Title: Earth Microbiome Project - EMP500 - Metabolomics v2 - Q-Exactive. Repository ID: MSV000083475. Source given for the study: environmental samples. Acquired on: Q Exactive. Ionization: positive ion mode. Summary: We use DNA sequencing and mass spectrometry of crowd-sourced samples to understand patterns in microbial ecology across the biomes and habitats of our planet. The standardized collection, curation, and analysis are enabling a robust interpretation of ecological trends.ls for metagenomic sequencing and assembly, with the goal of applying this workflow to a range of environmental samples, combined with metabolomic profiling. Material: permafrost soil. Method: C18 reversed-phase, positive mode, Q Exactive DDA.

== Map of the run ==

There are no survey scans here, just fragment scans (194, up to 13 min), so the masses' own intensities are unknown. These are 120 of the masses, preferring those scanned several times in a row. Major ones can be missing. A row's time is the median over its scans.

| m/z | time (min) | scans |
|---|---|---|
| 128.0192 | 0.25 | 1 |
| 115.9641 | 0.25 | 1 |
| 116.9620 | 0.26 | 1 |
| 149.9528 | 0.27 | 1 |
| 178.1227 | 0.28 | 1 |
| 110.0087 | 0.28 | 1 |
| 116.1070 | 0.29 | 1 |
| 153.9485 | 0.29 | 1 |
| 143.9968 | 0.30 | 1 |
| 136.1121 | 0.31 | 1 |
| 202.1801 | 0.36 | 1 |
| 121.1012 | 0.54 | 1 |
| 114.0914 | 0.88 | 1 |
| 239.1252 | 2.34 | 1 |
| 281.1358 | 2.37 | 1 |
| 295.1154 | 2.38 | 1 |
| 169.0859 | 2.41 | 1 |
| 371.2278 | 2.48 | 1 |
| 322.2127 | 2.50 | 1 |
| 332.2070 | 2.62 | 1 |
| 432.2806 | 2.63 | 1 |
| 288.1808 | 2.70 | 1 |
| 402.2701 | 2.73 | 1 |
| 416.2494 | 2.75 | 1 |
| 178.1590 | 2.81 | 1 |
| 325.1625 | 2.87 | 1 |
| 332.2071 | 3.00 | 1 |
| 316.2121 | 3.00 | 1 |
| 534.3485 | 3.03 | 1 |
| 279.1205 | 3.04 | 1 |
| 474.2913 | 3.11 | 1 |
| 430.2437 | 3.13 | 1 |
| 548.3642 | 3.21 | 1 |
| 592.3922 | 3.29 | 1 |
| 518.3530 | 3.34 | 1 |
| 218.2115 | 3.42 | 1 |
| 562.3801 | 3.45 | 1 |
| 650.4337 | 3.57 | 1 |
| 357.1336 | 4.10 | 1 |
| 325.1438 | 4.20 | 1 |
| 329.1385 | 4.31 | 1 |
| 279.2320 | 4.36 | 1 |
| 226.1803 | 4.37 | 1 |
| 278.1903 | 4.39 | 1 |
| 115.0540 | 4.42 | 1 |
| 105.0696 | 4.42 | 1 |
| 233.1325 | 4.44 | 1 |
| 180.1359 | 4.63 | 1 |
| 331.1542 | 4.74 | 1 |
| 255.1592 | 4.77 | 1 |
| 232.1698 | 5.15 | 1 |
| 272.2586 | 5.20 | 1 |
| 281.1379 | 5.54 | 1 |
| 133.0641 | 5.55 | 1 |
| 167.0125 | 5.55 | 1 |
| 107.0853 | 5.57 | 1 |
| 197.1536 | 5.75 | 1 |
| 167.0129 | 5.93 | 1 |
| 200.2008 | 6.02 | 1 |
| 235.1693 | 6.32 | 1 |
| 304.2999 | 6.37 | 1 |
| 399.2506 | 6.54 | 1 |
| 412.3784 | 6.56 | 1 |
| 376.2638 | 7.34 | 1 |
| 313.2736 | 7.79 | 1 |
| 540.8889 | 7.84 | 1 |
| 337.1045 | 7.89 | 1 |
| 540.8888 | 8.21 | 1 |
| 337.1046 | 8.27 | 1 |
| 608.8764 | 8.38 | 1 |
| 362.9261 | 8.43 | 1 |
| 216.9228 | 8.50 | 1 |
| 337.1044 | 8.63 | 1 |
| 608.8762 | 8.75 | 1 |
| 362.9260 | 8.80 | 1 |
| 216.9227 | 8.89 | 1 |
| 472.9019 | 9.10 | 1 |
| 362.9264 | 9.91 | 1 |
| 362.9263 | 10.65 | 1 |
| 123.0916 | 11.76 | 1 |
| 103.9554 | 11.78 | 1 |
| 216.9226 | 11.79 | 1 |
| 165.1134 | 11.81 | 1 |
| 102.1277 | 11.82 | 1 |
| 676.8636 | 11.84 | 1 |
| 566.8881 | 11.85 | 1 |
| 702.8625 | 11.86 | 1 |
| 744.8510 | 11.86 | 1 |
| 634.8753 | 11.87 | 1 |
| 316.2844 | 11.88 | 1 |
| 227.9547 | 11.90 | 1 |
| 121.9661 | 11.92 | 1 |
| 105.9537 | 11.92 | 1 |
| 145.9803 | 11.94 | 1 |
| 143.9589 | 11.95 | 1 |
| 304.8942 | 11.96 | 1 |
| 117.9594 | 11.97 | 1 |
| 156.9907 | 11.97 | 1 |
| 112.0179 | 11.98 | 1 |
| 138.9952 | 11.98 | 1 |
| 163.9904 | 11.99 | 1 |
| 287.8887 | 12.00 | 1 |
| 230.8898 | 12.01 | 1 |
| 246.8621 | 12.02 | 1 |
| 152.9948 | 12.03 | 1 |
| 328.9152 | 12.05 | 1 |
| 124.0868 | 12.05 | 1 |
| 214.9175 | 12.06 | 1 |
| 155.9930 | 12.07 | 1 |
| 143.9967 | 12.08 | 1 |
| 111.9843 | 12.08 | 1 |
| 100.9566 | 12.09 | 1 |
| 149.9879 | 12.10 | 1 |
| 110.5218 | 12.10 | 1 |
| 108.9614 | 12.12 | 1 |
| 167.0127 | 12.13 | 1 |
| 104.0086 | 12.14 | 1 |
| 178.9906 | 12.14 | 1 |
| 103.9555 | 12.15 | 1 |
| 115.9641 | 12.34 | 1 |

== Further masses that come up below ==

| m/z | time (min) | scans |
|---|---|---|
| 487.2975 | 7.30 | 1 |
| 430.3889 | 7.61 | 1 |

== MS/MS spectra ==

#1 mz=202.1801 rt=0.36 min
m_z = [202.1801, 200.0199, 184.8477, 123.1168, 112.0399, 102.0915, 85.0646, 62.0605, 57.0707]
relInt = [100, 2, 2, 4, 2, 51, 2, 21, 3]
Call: Likely 4-Hydroxy-1-(2-hydroxyethyl)-2,2,6,6-tetramethylpiperidine, CC1(C)CC(O)CC(C)(C)N1CCO (C11H23NO2, [M+H]+). Confidence 0.78.
Candidates for C11H23NO2 [M+H]+, with the chance of each: 4-Hydroxy-1-(2-hydroxyethyl)-2,2,6,6-tetramethylpiperidine, CC1(C)CC(O)CC(C)(C)N1CCO (0.78); 1-(2-hydroxyethyl)-2,2,5,6-tetramethylpiperidin-4-ol, CC1C(O)CC(C)(C)N(CCO)C1C (0.04); 1-(2-hydroxyethyl)-2,2,5,5-tetramethylpiperidin-4-ol, CC1(C)CN(CCO)C(C)(C)CC1O (0.04); not listed (0.14)
Fragment ions: 202.1801 C11H24NO2+ precursor; 123.1168 C9H15+; 102.0915 C5H12NO+ (C6H12O lost); 85.0646 C5H9O+ (C6H15NO lost); 62.0605 C2H8NO+ (C9H16O lost); 57.0707 C4H9+ (C7H15NO2 lost)

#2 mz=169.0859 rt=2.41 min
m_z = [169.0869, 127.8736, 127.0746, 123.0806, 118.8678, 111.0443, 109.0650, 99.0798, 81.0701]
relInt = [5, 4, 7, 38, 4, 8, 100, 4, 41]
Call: Likely formula C9H12O3 ([M+H]+, ion C9H13O3+). Confidence 0.95.
Candidates for C9H12O3 [M+H]+, with the chance of each: 3-methyl-2-(3-oxobutyl)-2H-furan-5-one, CC(=O)CCC1OC(=O)C=C1C (0.37); 3,5-dimethyl-5-(2-oxopropyl)furan-2-one, CC(=O)CC1(C)C=C(C)C(=O)O1 (0.10); CC(=O)CCC1=C(C)COC1=O (in silico) (0.05); not listed (0.48)
Fragment ions: 169.0869 C9H13O3+ precursor; 127.0746 C7H11O2+ (C2H2O lost); 123.0806 C8H11O+ (CH2O2 lost); 111.0443 C6H7O2+ (C3H6O lost); 109.0650 C7H9O+ (C2H4O2 lost); 81.0701 C6H9+ (C3H4O3 lost)

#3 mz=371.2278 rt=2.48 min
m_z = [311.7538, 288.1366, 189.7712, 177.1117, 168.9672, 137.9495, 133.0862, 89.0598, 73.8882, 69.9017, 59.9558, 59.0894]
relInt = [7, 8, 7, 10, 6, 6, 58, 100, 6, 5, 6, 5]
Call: [M+H]+ of C16H34O9; best candidate, uncertain: Octaethylene glycol, OCCOCCOCCOCCOCCOCCOCCOCCO. Another ion of the same compound would help confirm this. Confidence 0.51.
Fragment ions: 177.1117 C8H17O4+ (C8H18O5 lost); 133.0862 C6H13O3+; 89.0598 C4H9O2+

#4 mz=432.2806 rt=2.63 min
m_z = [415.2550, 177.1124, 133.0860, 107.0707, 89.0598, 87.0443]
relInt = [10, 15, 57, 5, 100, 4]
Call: Likely Nonaethylene glycol, OCCOCCOCCOCCOCCOCCOCCOCCOCCO (C18H38O10, [M+NH4]+). Confidence 0.87. Class: Organooxygen compounds.
Candidates for C18H38O10 [M+NH4]+, with the chance of each: Nonaethylene glycol, OCCOCCOCCOCCOCCOCCOCCOCCOCCO (0.87); not listed (0.13)
Fragment ions: 415.2550 C18H39O10+ (NH3 lost); 177.1124 C8H17O4+ (*CCOCCOCCOCCO); 133.0860 C6H13O3+ (*CCOCCOCCO); 107.0707 C4H11O3+ (*OCCOCCO); 89.0598 C4H9O2+ (*CCOCCO); 87.0443 C4H7O2+

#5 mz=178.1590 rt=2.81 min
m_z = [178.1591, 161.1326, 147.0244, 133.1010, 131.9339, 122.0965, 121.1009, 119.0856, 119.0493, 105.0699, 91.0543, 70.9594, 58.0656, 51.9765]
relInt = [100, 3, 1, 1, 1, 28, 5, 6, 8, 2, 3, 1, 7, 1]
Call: Likely formula C12H19N ([M+H]+, ion C12H20N+). Confidence 0.81.
Fragment ions: 178.1591 C12H20N+ precursor; 161.1326 C12H17+ (NH3 lost); 133.1010 C10H13+ (C2H7N lost); 122.0965 C8H12N+ (C4H8 lost); 121.1009 C9H13+ (C3H7N lost); 119.0856 C9H11+ (C3H9N lost); 105.0699 C8H9+ (C4H11N lost); 91.0543 C7H7+ (C5H13N lost); 58.0656 C3H8N+ (C9H12 lost)

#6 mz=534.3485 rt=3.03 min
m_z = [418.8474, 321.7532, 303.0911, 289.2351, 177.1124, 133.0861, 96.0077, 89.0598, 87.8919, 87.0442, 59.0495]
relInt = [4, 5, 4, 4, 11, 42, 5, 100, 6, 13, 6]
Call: Likely formula C23H48O12 ([M+NH4]+, ion C23H52NO12+). Confidence 0.97.
Fragment ions: 177.1124 C8H17O4+; 133.0861 C6H13O3+; 89.0598 C4H9O2+; 87.0442 C4H7O2+; 59.0495 C3H7O+

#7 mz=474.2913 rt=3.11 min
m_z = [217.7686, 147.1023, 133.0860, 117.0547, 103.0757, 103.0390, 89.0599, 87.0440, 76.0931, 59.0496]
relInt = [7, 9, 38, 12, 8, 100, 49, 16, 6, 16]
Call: Likely formula C20H40O11 ([M+NH4]+, ion C20H44NO11+). Confidence 0.98.
Candidates for C20H40O11 [M+NH4]+, with the chance of each: COCCOCCOCCOCCOCCOCCOCCOCCOCC(=O)OC (0.16); CCOC(=O)COCCOCCOCCOCCOCCOCCOCCOCCO (in silico) (0.06); COC(=O)CCOCCOCCOCCOCCOCCOCCOCCOCCO (0.03); not listed (0.75)
Fragment ions: 147.1023 C7H15O3+; 133.0860 C6H13O3+; 117.0547 C5H9O3+; 103.0757 C5H11O2+; 103.0390 C4H7O3+; 89.0599 C4H9O2+; 87.0440 C4H7O2+; 59.0496 C3H7O+

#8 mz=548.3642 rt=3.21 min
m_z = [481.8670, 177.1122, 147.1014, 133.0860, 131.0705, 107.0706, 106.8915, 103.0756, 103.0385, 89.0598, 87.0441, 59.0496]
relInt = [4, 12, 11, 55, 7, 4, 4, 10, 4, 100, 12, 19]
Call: Likely formula C24H50O12 ([M+NH4]+, ion C24H54NO12+). Confidence 0.92.
Candidates for C24H50O12 [M+NH4]+, with the chance of each: CCOCCOCCOCCOCCOCCOCCOCCOCCOCCOCCOCCO (in silico) (0.13); not listed (0.87)
Fragment ions: 177.1122 C8H17O4+; 147.1014 C7H15O3+; 133.0860 C6H13O3+; 131.0705 C6H11O3+; 107.0706 C4H11O3+; 103.0756 C5H11O2+; 89.0598 C4H9O2+; 87.0441 C4H7O2+; 59.0496 C3H7O+

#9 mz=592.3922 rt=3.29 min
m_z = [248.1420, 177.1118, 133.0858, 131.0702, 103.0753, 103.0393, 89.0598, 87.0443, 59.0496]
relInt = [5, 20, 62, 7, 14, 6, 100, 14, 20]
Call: Likely formula C26H54O13 ([M+NH4]+, ion C26H58NO13+). Confidence 0.80.
Candidates for C26H54O13 [M+NH4]+, with the chance of each: CCOCCOCCOCCOCCOCCOCCOCCOCCOCCOCCOCCOCCO (0.16); OCCOCCOCCOCCOCCOCCCCOCCOCCOCCOCCOCCOCCO (0.09); not listed (0.75)
Fragment ions: 177.1118 C8H17O4+; 133.0858 C6H13O3+; 131.0702 C6H11O3+; 103.0753 C5H11O2+; 103.0393 C4H7O3+; 89.0598 C4H9O2+; 87.0443 C4H7O2+; 59.0496 C3H7O+

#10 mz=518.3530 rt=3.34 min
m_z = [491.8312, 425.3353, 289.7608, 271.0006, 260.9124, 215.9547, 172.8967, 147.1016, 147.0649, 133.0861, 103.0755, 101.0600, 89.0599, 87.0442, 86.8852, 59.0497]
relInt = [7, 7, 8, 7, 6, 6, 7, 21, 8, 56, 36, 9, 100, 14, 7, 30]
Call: Likely formula C23H48O11 ([M+NH4]+, ion C23H52NO11+). Confidence 0.93.
Fragment ions: 147.1016 C7H15O3+; 147.0649 C6H11O4+; 133.0861 C6H13O3+; 103.0755 C5H11O2+; 101.0600 C5H9O2+; 89.0599 C4H9O2+; 87.0442 C4H7O2+; 59.0497 C3H7O+

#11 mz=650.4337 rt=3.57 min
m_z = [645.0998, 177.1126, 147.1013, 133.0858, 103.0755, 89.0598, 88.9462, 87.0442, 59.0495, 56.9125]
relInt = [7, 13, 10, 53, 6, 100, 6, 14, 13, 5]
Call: Likely formula C29H60O14 ([M+NH4]+, ion C29H64NO14+). Confidence 0.91. Class: Organooxygen compounds.
Fragment ions: 177.1126 C8H17O4+; 147.1013 C7H15O3+; 133.0858 C6H13O3+; 103.0755 C5H11O2+; 89.0598 C4H9O2+; 87.0442 C4H7O2+; 59.0495 C3H7O+

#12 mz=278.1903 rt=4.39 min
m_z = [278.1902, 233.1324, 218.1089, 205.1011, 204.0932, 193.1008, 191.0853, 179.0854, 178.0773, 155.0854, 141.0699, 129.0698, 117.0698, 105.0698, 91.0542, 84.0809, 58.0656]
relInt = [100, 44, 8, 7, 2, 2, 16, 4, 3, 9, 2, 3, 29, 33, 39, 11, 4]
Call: C20H23N, seen as [M+H]+. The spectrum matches Amitriptyline, CN(C)CCC=C1c2ccccc2CCc2ccccc21 (MSI level 2).
Fragment ions: 278.1902 C20H24N+ precursor; 233.1324 C18H17+ (C2H7N lost); 218.1089 C17H14+•; 205.1011 C16H13+ (*C=C1c2ccccc2CCc2ccccc21); 193.1008 C15H13+ (C5H11N lost); 191.0853 C15H11+ (C5H13N lost); 179.0854 C14H11+ (C6H13N lost); 155.0854 C12H11+ (C8H13N lost); 141.0699 C11H9+ (C9H15N lost); 129.0698 C10H9+ (C10H15N lost); 117.0698 C9H9+ (C11H15N lost); 105.0698 C8H9+ (C12H15N lost); 91.0542 C7H7+ benzyl/tropylium; 84.0809 C5H10N+ (C15H14 lost); 58.0656 C3H8N+ dimethyliminium

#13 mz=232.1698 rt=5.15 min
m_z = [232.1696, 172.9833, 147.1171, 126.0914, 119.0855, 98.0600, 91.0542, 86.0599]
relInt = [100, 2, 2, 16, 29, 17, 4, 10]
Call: Likely formula C15H21NO ([M+H]+, ion C15H22NO+). Confidence 0.97.
Fragment ions: 232.1696 C15H22NO+ precursor; 147.1171 C11H15+ (C4H7NO lost); 126.0914 C7H12NO+ (C8H10 lost); 119.0855 C9H11+ (C6H11NO lost); 98.0600 C5H8NO+ (C10H14 lost); 91.0542 C7H7+ (C8H15NO lost); 86.0599 C4H8NO+ (C11H14 lost)

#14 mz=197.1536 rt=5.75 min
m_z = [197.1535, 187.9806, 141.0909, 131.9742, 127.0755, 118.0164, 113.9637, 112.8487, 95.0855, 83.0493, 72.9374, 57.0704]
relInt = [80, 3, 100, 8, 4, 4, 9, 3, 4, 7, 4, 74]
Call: Likely formula C12H20O2 ([M+H]+, ion C12H21O2+). Confidence 0.96.
Candidates for C12H20O2 [M+H]+, with the chance of each: 2-tert-butyl-5,5-dimethylcyclohexane-1,3-dione, CC1(C)CC(=O)C(C(C)(C)C)C(=O)C1 (0.44); 5,5-dimethyl-3-(2-methylpropoxy)cyclohex-2-en-1-one, CC(C)COC1=CC(=O)CC(C)(C)C1 (0.06); not listed (0.50)
Fragment ions: 197.1535 C12H21O2+ precursor; 141.0909 C8H13O2+ (C4H8 lost); 127.0755 C7H11O2+ (C5H10 lost); 95.0855 C7H11+ (C5H10O2 lost); 83.0493 C5H7O+ (C7H14O lost); 57.0704 C4H9+ (C8H12O2 lost)

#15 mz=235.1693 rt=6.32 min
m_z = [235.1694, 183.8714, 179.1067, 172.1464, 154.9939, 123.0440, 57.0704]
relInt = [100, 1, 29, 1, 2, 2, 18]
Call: Likely 3,5-Ditert-butyl-4-hydroxybenzaldehyde, CC(C)(C)c1cc(C=O)cc(C(C)(C)C)c1O (C15H22O2, [M+H]+). Confidence 0.88.
Candidates for C15H22O2 [M+H]+, with the chance of each: 3,5-Ditert-butyl-4-hydroxybenzaldehyde, CC(C)(C)c1cc(C=O)cc(C(C)(C)C)c1O (0.88); 3,5-Di-tert-butylsalicylaldehyde, CC(C)(C)c1cc(C=O)c(O)c(C(C)(C)C)c1 (0.06); not listed (0.06)
Fragment ions: 235.1694 C15H23O2+ precursor; 179.1067 C11H15O2+ (*c1cc(C=O)cc(C(C)(C)C)c1O); 123.0440 C7H7O2+ (C8H16 lost); 57.0704 C4H9+ (*C(C)(C)C)

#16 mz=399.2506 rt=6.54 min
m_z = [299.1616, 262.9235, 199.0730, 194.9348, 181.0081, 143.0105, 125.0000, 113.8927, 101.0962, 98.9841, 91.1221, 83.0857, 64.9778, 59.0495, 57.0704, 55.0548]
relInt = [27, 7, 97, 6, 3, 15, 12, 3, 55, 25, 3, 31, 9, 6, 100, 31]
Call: C18H39O7P, seen as [M+H]+; assigned to Tri(butoxyethyl)phosphate, CCCCOCCOP(=O)(OCCOCCCC)OCCOCCCC. Confidence 0.97. Class: Organic phosphoric acids and derivatives.
Candidates for C18H39O7P [M+H]+, with the chance of each: Tri(butoxyethyl)phosphate, CCCCOCCOP(=O)(OCCOCCCC)OCCOCCCC (0.97); not listed (0.03)
Fragment ions: 299.1616 C12H28O6P+ (*OP(=O)(OCCOCCCC)OCCOCCCC); 199.0730 C6H16O5P+; 143.0105 C2H8O5P+; 125.0000 C2H6O4P+; 101.0962 C6H13O+ (*CCOCCCC); 98.9841 H4O4P+; 83.0857 C6H11+; 59.0495 C3H7O+; 57.0704 C4H9+ (*CCCC); 55.0548 C4H7+

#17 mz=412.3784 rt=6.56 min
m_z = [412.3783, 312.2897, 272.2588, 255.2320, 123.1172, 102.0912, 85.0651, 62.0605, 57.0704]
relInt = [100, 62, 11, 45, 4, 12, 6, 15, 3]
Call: Likely formula C25H49NO3 ([M+H]+, ion C25H50NO3+). Confidence 0.89.
Candidates for C25H49NO3 [M+H]+, with the chance of each: CCCCCCCCCCCCCC(=O)OCCN1C(C)(C)CC(O)CC1(C)C (in silico) (0.18); not listed (0.82)
Fragment ions: 412.3783 C25H50NO3+ precursor; 312.2897 C19H38NO2+ (C6H12O lost); 272.2588 C16H34NO2+ (C9H16O lost); 255.2320 C16H31O2+ (C9H19NO lost); 123.1172 C9H15+; 102.0912 C5H12NO+; 85.0651 C5H9O+; 62.0605 C2H8NO+; 57.0704 C4H9+

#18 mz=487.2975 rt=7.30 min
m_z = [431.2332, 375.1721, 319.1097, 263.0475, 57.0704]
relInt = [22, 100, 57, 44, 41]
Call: [M+H]+ of C29H43O4P; best candidate, uncertain: CC(C)(C)c1cc2c(c(C(C)(C)C)c1)OP(=O)(O)Oc1c(cc(C(C)(C)C)cc1C(C)(C)C)C2. Confidence 0.53.
Candidates for C29H43O4P [M+H]+, with the chance of each: CC(C)(C)c1cc2c(c(C(C)(C)C)c1)OP(=O)(O)Oc1c(cc(C(C)(C)C)cc1C(C)(C)C)C2 (0.53); CC(C)(C)c1ccc2c(C(C)(C)C)c1Cc1c(C(C)(C)C)ccc(c1C(C)(C)C)OP(=O)(O)O2 (0.04); COP1(=O)Oc2c(cc(C(C)(C)C)cc2C(C)(C)C)-c2cc(C(C)(C)C)cc(C(C)(C)C)c2O1 (0.04); CC(C)(C)c1cc2c(c(C(C)(C)C)c1)Cc1c(cc(C(C)(C)C)cc1C(C)(C)C)OP(=O)(O)O2 (0.04); not listed (0.35)
Fragment ions: 431.2332 C25H36O4P+ (C4H8 lost); 375.1721 C21H28O4P+ (C8H16 lost); 319.1097 C17H20O4P+ (C12H24 lost); 263.0475 C13H12O4P+; 57.0704 C4H9+

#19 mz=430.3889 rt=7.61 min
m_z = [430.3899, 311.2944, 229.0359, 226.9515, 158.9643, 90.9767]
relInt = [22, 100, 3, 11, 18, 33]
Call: Tentatively bis(2-hydroxyethyl)-methyl-(2-octadecanoyloxyethyl)azanium, CCCCCCCCCCCCCCCCCC(=O)OCC[N+](C)(CCO)CCO or a related isomer (C25H52NO4, [M]+). This scan alone may not settle the call. Confidence 0.56.
Fragment ions: 430.3899 C25H52NO4+ precursor; 311.2944 C20H39O2+ (C5H13NO2 lost)

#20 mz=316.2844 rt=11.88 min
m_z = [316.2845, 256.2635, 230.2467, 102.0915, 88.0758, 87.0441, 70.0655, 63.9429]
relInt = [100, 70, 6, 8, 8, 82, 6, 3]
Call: Tentatively 2-[dodecyl(2-hydroxyethyl)amino]ethyl acetate, CCCCCCCCCCCCN(CCO)CCOC(C)=O or a related isomer (C18H37NO3, [M+H]+). Confidence 0.51.
Candidates for C18H37NO3 [M+H]+, with the chance of each: 2-[dodecyl(2-hydroxyethyl)amino]ethyl acetate, CCCCCCCCCCCCN(CCO)CCOC(C)=O (0.36); not listed (0.64)
Fragment ions: 316.2845 C18H38NO3+ precursor; 256.2635 C16H34NO+ (C2H4O2 lost); 102.0915 C5H12NO+; 88.0758 C4H10NO+; 87.0441 C4H7O2+; 70.0655 C4H8N+

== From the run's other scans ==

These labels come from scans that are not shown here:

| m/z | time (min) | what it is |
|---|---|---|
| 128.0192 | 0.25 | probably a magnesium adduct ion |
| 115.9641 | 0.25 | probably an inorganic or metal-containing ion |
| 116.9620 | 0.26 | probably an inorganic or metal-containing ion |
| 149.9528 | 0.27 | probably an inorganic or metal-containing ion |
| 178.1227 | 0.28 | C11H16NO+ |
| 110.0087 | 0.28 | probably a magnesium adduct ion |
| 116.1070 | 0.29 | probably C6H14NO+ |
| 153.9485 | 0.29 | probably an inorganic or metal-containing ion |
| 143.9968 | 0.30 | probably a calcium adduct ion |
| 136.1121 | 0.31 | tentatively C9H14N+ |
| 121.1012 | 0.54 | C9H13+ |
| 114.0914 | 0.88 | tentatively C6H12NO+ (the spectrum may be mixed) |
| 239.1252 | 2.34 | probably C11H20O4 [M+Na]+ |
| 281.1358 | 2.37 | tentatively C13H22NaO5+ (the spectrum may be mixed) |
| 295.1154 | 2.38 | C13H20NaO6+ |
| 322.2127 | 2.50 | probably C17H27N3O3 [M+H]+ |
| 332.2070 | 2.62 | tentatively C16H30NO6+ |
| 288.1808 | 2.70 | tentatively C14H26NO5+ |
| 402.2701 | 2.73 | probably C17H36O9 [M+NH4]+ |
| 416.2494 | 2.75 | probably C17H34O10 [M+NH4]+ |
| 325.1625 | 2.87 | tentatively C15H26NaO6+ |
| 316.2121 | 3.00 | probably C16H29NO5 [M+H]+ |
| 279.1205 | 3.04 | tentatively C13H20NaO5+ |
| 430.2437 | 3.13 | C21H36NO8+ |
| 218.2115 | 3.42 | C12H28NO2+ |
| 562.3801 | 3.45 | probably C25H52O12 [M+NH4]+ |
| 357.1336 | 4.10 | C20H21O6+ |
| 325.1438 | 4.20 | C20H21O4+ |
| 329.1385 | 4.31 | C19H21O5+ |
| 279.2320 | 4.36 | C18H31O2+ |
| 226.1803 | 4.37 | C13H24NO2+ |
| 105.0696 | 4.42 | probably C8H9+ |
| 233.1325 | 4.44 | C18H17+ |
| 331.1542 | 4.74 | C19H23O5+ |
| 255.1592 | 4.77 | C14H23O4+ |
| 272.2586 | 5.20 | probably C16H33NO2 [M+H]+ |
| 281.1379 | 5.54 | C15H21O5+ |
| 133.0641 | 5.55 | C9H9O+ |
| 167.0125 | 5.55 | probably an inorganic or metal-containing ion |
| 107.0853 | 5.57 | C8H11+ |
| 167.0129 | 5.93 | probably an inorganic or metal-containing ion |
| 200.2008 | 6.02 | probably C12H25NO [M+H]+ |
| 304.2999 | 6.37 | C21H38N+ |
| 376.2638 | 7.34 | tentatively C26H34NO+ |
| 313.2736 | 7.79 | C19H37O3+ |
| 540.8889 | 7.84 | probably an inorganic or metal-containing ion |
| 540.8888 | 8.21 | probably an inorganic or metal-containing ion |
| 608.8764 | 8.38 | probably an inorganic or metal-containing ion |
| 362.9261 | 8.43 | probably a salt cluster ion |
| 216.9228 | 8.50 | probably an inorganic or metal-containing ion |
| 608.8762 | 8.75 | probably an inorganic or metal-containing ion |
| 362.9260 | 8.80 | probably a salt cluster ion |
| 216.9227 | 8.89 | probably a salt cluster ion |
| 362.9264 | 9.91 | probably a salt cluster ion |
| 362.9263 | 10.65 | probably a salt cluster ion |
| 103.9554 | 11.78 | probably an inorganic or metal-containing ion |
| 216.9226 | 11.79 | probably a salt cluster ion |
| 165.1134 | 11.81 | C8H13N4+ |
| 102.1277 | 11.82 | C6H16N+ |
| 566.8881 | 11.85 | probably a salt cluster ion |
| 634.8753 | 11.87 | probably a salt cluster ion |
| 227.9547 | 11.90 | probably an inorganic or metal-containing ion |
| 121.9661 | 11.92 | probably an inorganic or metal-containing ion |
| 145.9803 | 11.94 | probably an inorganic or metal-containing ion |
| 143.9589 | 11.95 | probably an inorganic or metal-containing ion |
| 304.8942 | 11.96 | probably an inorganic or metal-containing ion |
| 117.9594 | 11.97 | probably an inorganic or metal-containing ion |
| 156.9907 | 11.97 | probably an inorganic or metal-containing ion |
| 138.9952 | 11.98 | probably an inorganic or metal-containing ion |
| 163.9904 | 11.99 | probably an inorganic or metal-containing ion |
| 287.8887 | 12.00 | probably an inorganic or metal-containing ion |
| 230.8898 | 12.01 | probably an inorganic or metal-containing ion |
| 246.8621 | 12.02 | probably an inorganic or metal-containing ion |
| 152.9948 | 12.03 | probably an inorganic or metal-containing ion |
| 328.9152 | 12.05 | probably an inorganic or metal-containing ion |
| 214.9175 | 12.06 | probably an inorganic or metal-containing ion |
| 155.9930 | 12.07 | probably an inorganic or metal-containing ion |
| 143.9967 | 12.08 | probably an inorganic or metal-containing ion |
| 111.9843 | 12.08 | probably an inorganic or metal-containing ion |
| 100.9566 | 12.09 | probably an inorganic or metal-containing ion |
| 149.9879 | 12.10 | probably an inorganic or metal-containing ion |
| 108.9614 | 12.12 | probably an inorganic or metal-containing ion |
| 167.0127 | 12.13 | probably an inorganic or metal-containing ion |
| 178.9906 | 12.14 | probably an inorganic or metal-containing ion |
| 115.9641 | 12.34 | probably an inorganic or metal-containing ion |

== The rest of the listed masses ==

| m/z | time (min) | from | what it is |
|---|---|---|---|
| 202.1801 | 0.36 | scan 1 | likely 4-Hydroxy-1-(2-hydroxyethyl)-2,2,6,6-tetramethylpiperidine, C11H23NO2 [M+H]+, usually a lab contaminant |
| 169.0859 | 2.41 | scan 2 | probably C9H12O3 [M+H]+ |
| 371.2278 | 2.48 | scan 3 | tentatively Octaethylene glycol, C16H34O9 [M+H]+, usually a lab contaminant |
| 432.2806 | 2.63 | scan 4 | likely Nonaethylene glycol, C18H38O10 [M+NH4]+, usually a lab contaminant |
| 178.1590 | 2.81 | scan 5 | probably C12H19N [M+H]+ |
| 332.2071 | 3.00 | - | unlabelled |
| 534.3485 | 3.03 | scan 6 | probably C23H48O12 [M+NH4]+ |
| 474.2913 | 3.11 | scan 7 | probably C20H40O11 [M+NH4]+ |
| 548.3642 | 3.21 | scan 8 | probably C24H50O12 [M+NH4]+, in a PEG-type series, so probably a contaminant |
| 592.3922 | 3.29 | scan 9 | probably C26H54O13 [M+NH4]+, in a PEG-type series, so probably a contaminant |
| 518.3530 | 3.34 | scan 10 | probably C23H48O11 [M+NH4]+ |
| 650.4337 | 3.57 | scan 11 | probably C29H60O14 [M+NH4]+ |
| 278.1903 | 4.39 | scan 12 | putatively Amitriptyline, C20H23N [M+H]+ |
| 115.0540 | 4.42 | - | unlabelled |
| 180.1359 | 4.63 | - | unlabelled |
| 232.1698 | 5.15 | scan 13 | probably C15H21NO [M+H]+ |
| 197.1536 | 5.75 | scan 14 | probably C12H20O2 [M+H]+ |
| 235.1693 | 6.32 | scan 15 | likely 3,5-Ditert-butyl-4-hydroxybenzaldehyde, C15H22O2 [M+H]+, usually a lab contaminant |
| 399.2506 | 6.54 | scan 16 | Tri(butoxyethyl)phosphate, C18H39O7P [M+H]+, usually a lab contaminant |
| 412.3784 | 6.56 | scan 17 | probably C25H49NO3 [M+H]+ |
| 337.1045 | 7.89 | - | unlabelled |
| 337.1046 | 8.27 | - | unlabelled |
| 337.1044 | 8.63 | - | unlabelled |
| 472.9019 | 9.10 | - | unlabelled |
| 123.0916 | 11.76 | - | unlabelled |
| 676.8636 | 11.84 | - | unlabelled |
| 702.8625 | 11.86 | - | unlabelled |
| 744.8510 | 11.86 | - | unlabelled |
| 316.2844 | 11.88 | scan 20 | tentatively 2-[dodecyl(2-hydroxyethyl)amino]ethyl acetate or an isomer, C18H37NO3 [M+H]+, usually a lab contaminant |
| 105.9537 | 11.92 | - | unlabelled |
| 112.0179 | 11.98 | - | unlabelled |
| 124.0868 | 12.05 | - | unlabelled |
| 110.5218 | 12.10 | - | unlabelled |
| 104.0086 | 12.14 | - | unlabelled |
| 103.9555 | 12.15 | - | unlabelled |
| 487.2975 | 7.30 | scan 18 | tentatively CC(C)(C)c1cc2c(c(C(C)(C)C)c1)OP(=O)(O)Oc1c(cc(C(C)(C)C)cc1C(C)(C)C)C2, C29H43O4P [M+H]+, usually a lab contaminant |
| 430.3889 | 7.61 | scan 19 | tentatively bis(2-hydroxyethyl)-methyl-(2-octadecanoyloxyethyl)azanium or an isomer, C25H52NO4 [M]+, usually a lab contaminant |

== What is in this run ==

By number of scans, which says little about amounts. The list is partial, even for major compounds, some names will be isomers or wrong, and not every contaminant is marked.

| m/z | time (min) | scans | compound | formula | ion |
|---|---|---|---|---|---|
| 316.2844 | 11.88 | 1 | tentatively 2-[dodecyl(2-hydroxyethyl)amino]ethyl acetate or an isomer, usually a lab contaminant | C18H37NO3 | [M+H]+ |
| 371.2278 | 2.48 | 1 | tentatively Octaethylene glycol, usually a lab contaminant | C16H34O9 | [M+H]+ |
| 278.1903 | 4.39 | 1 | putatively Amitriptyline | C20H23N | [M+H]+ |
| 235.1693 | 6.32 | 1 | likely 3,5-Ditert-butyl-4-hydroxybenzaldehyde, usually a lab contaminant | C15H22O2 | [M+H]+ |
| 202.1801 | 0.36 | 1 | likely 4-Hydroxy-1-(2-hydroxyethyl)-2,2,6,6-tetramethylpiperidine, usually a lab contaminant | C11H23NO2 | [M+H]+ |
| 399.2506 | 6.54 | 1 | Tri(butoxyethyl)phosphate, usually a lab contaminant | C18H39O7P | [M+H]+ |
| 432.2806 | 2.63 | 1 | likely Nonaethylene glycol, usually a lab contaminant | C18H38O10 | [M+NH4]+ |
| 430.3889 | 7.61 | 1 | tentatively bis(2-hydroxyethyl)-methyl-(2-octadecanoyloxyethyl)azanium or an isomer, usually a lab contaminant | C25H52NO4 | [M]+ |
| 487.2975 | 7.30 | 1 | tentatively CC(C)(C)c1cc2c(c(C(C)(C)C)c1)OP(=O)(O)Oc1c(cc(C(C)(C)C)cc1C(C)(C)C)C2, usually a lab contaminant | C29H43O4P | [M+H]+ |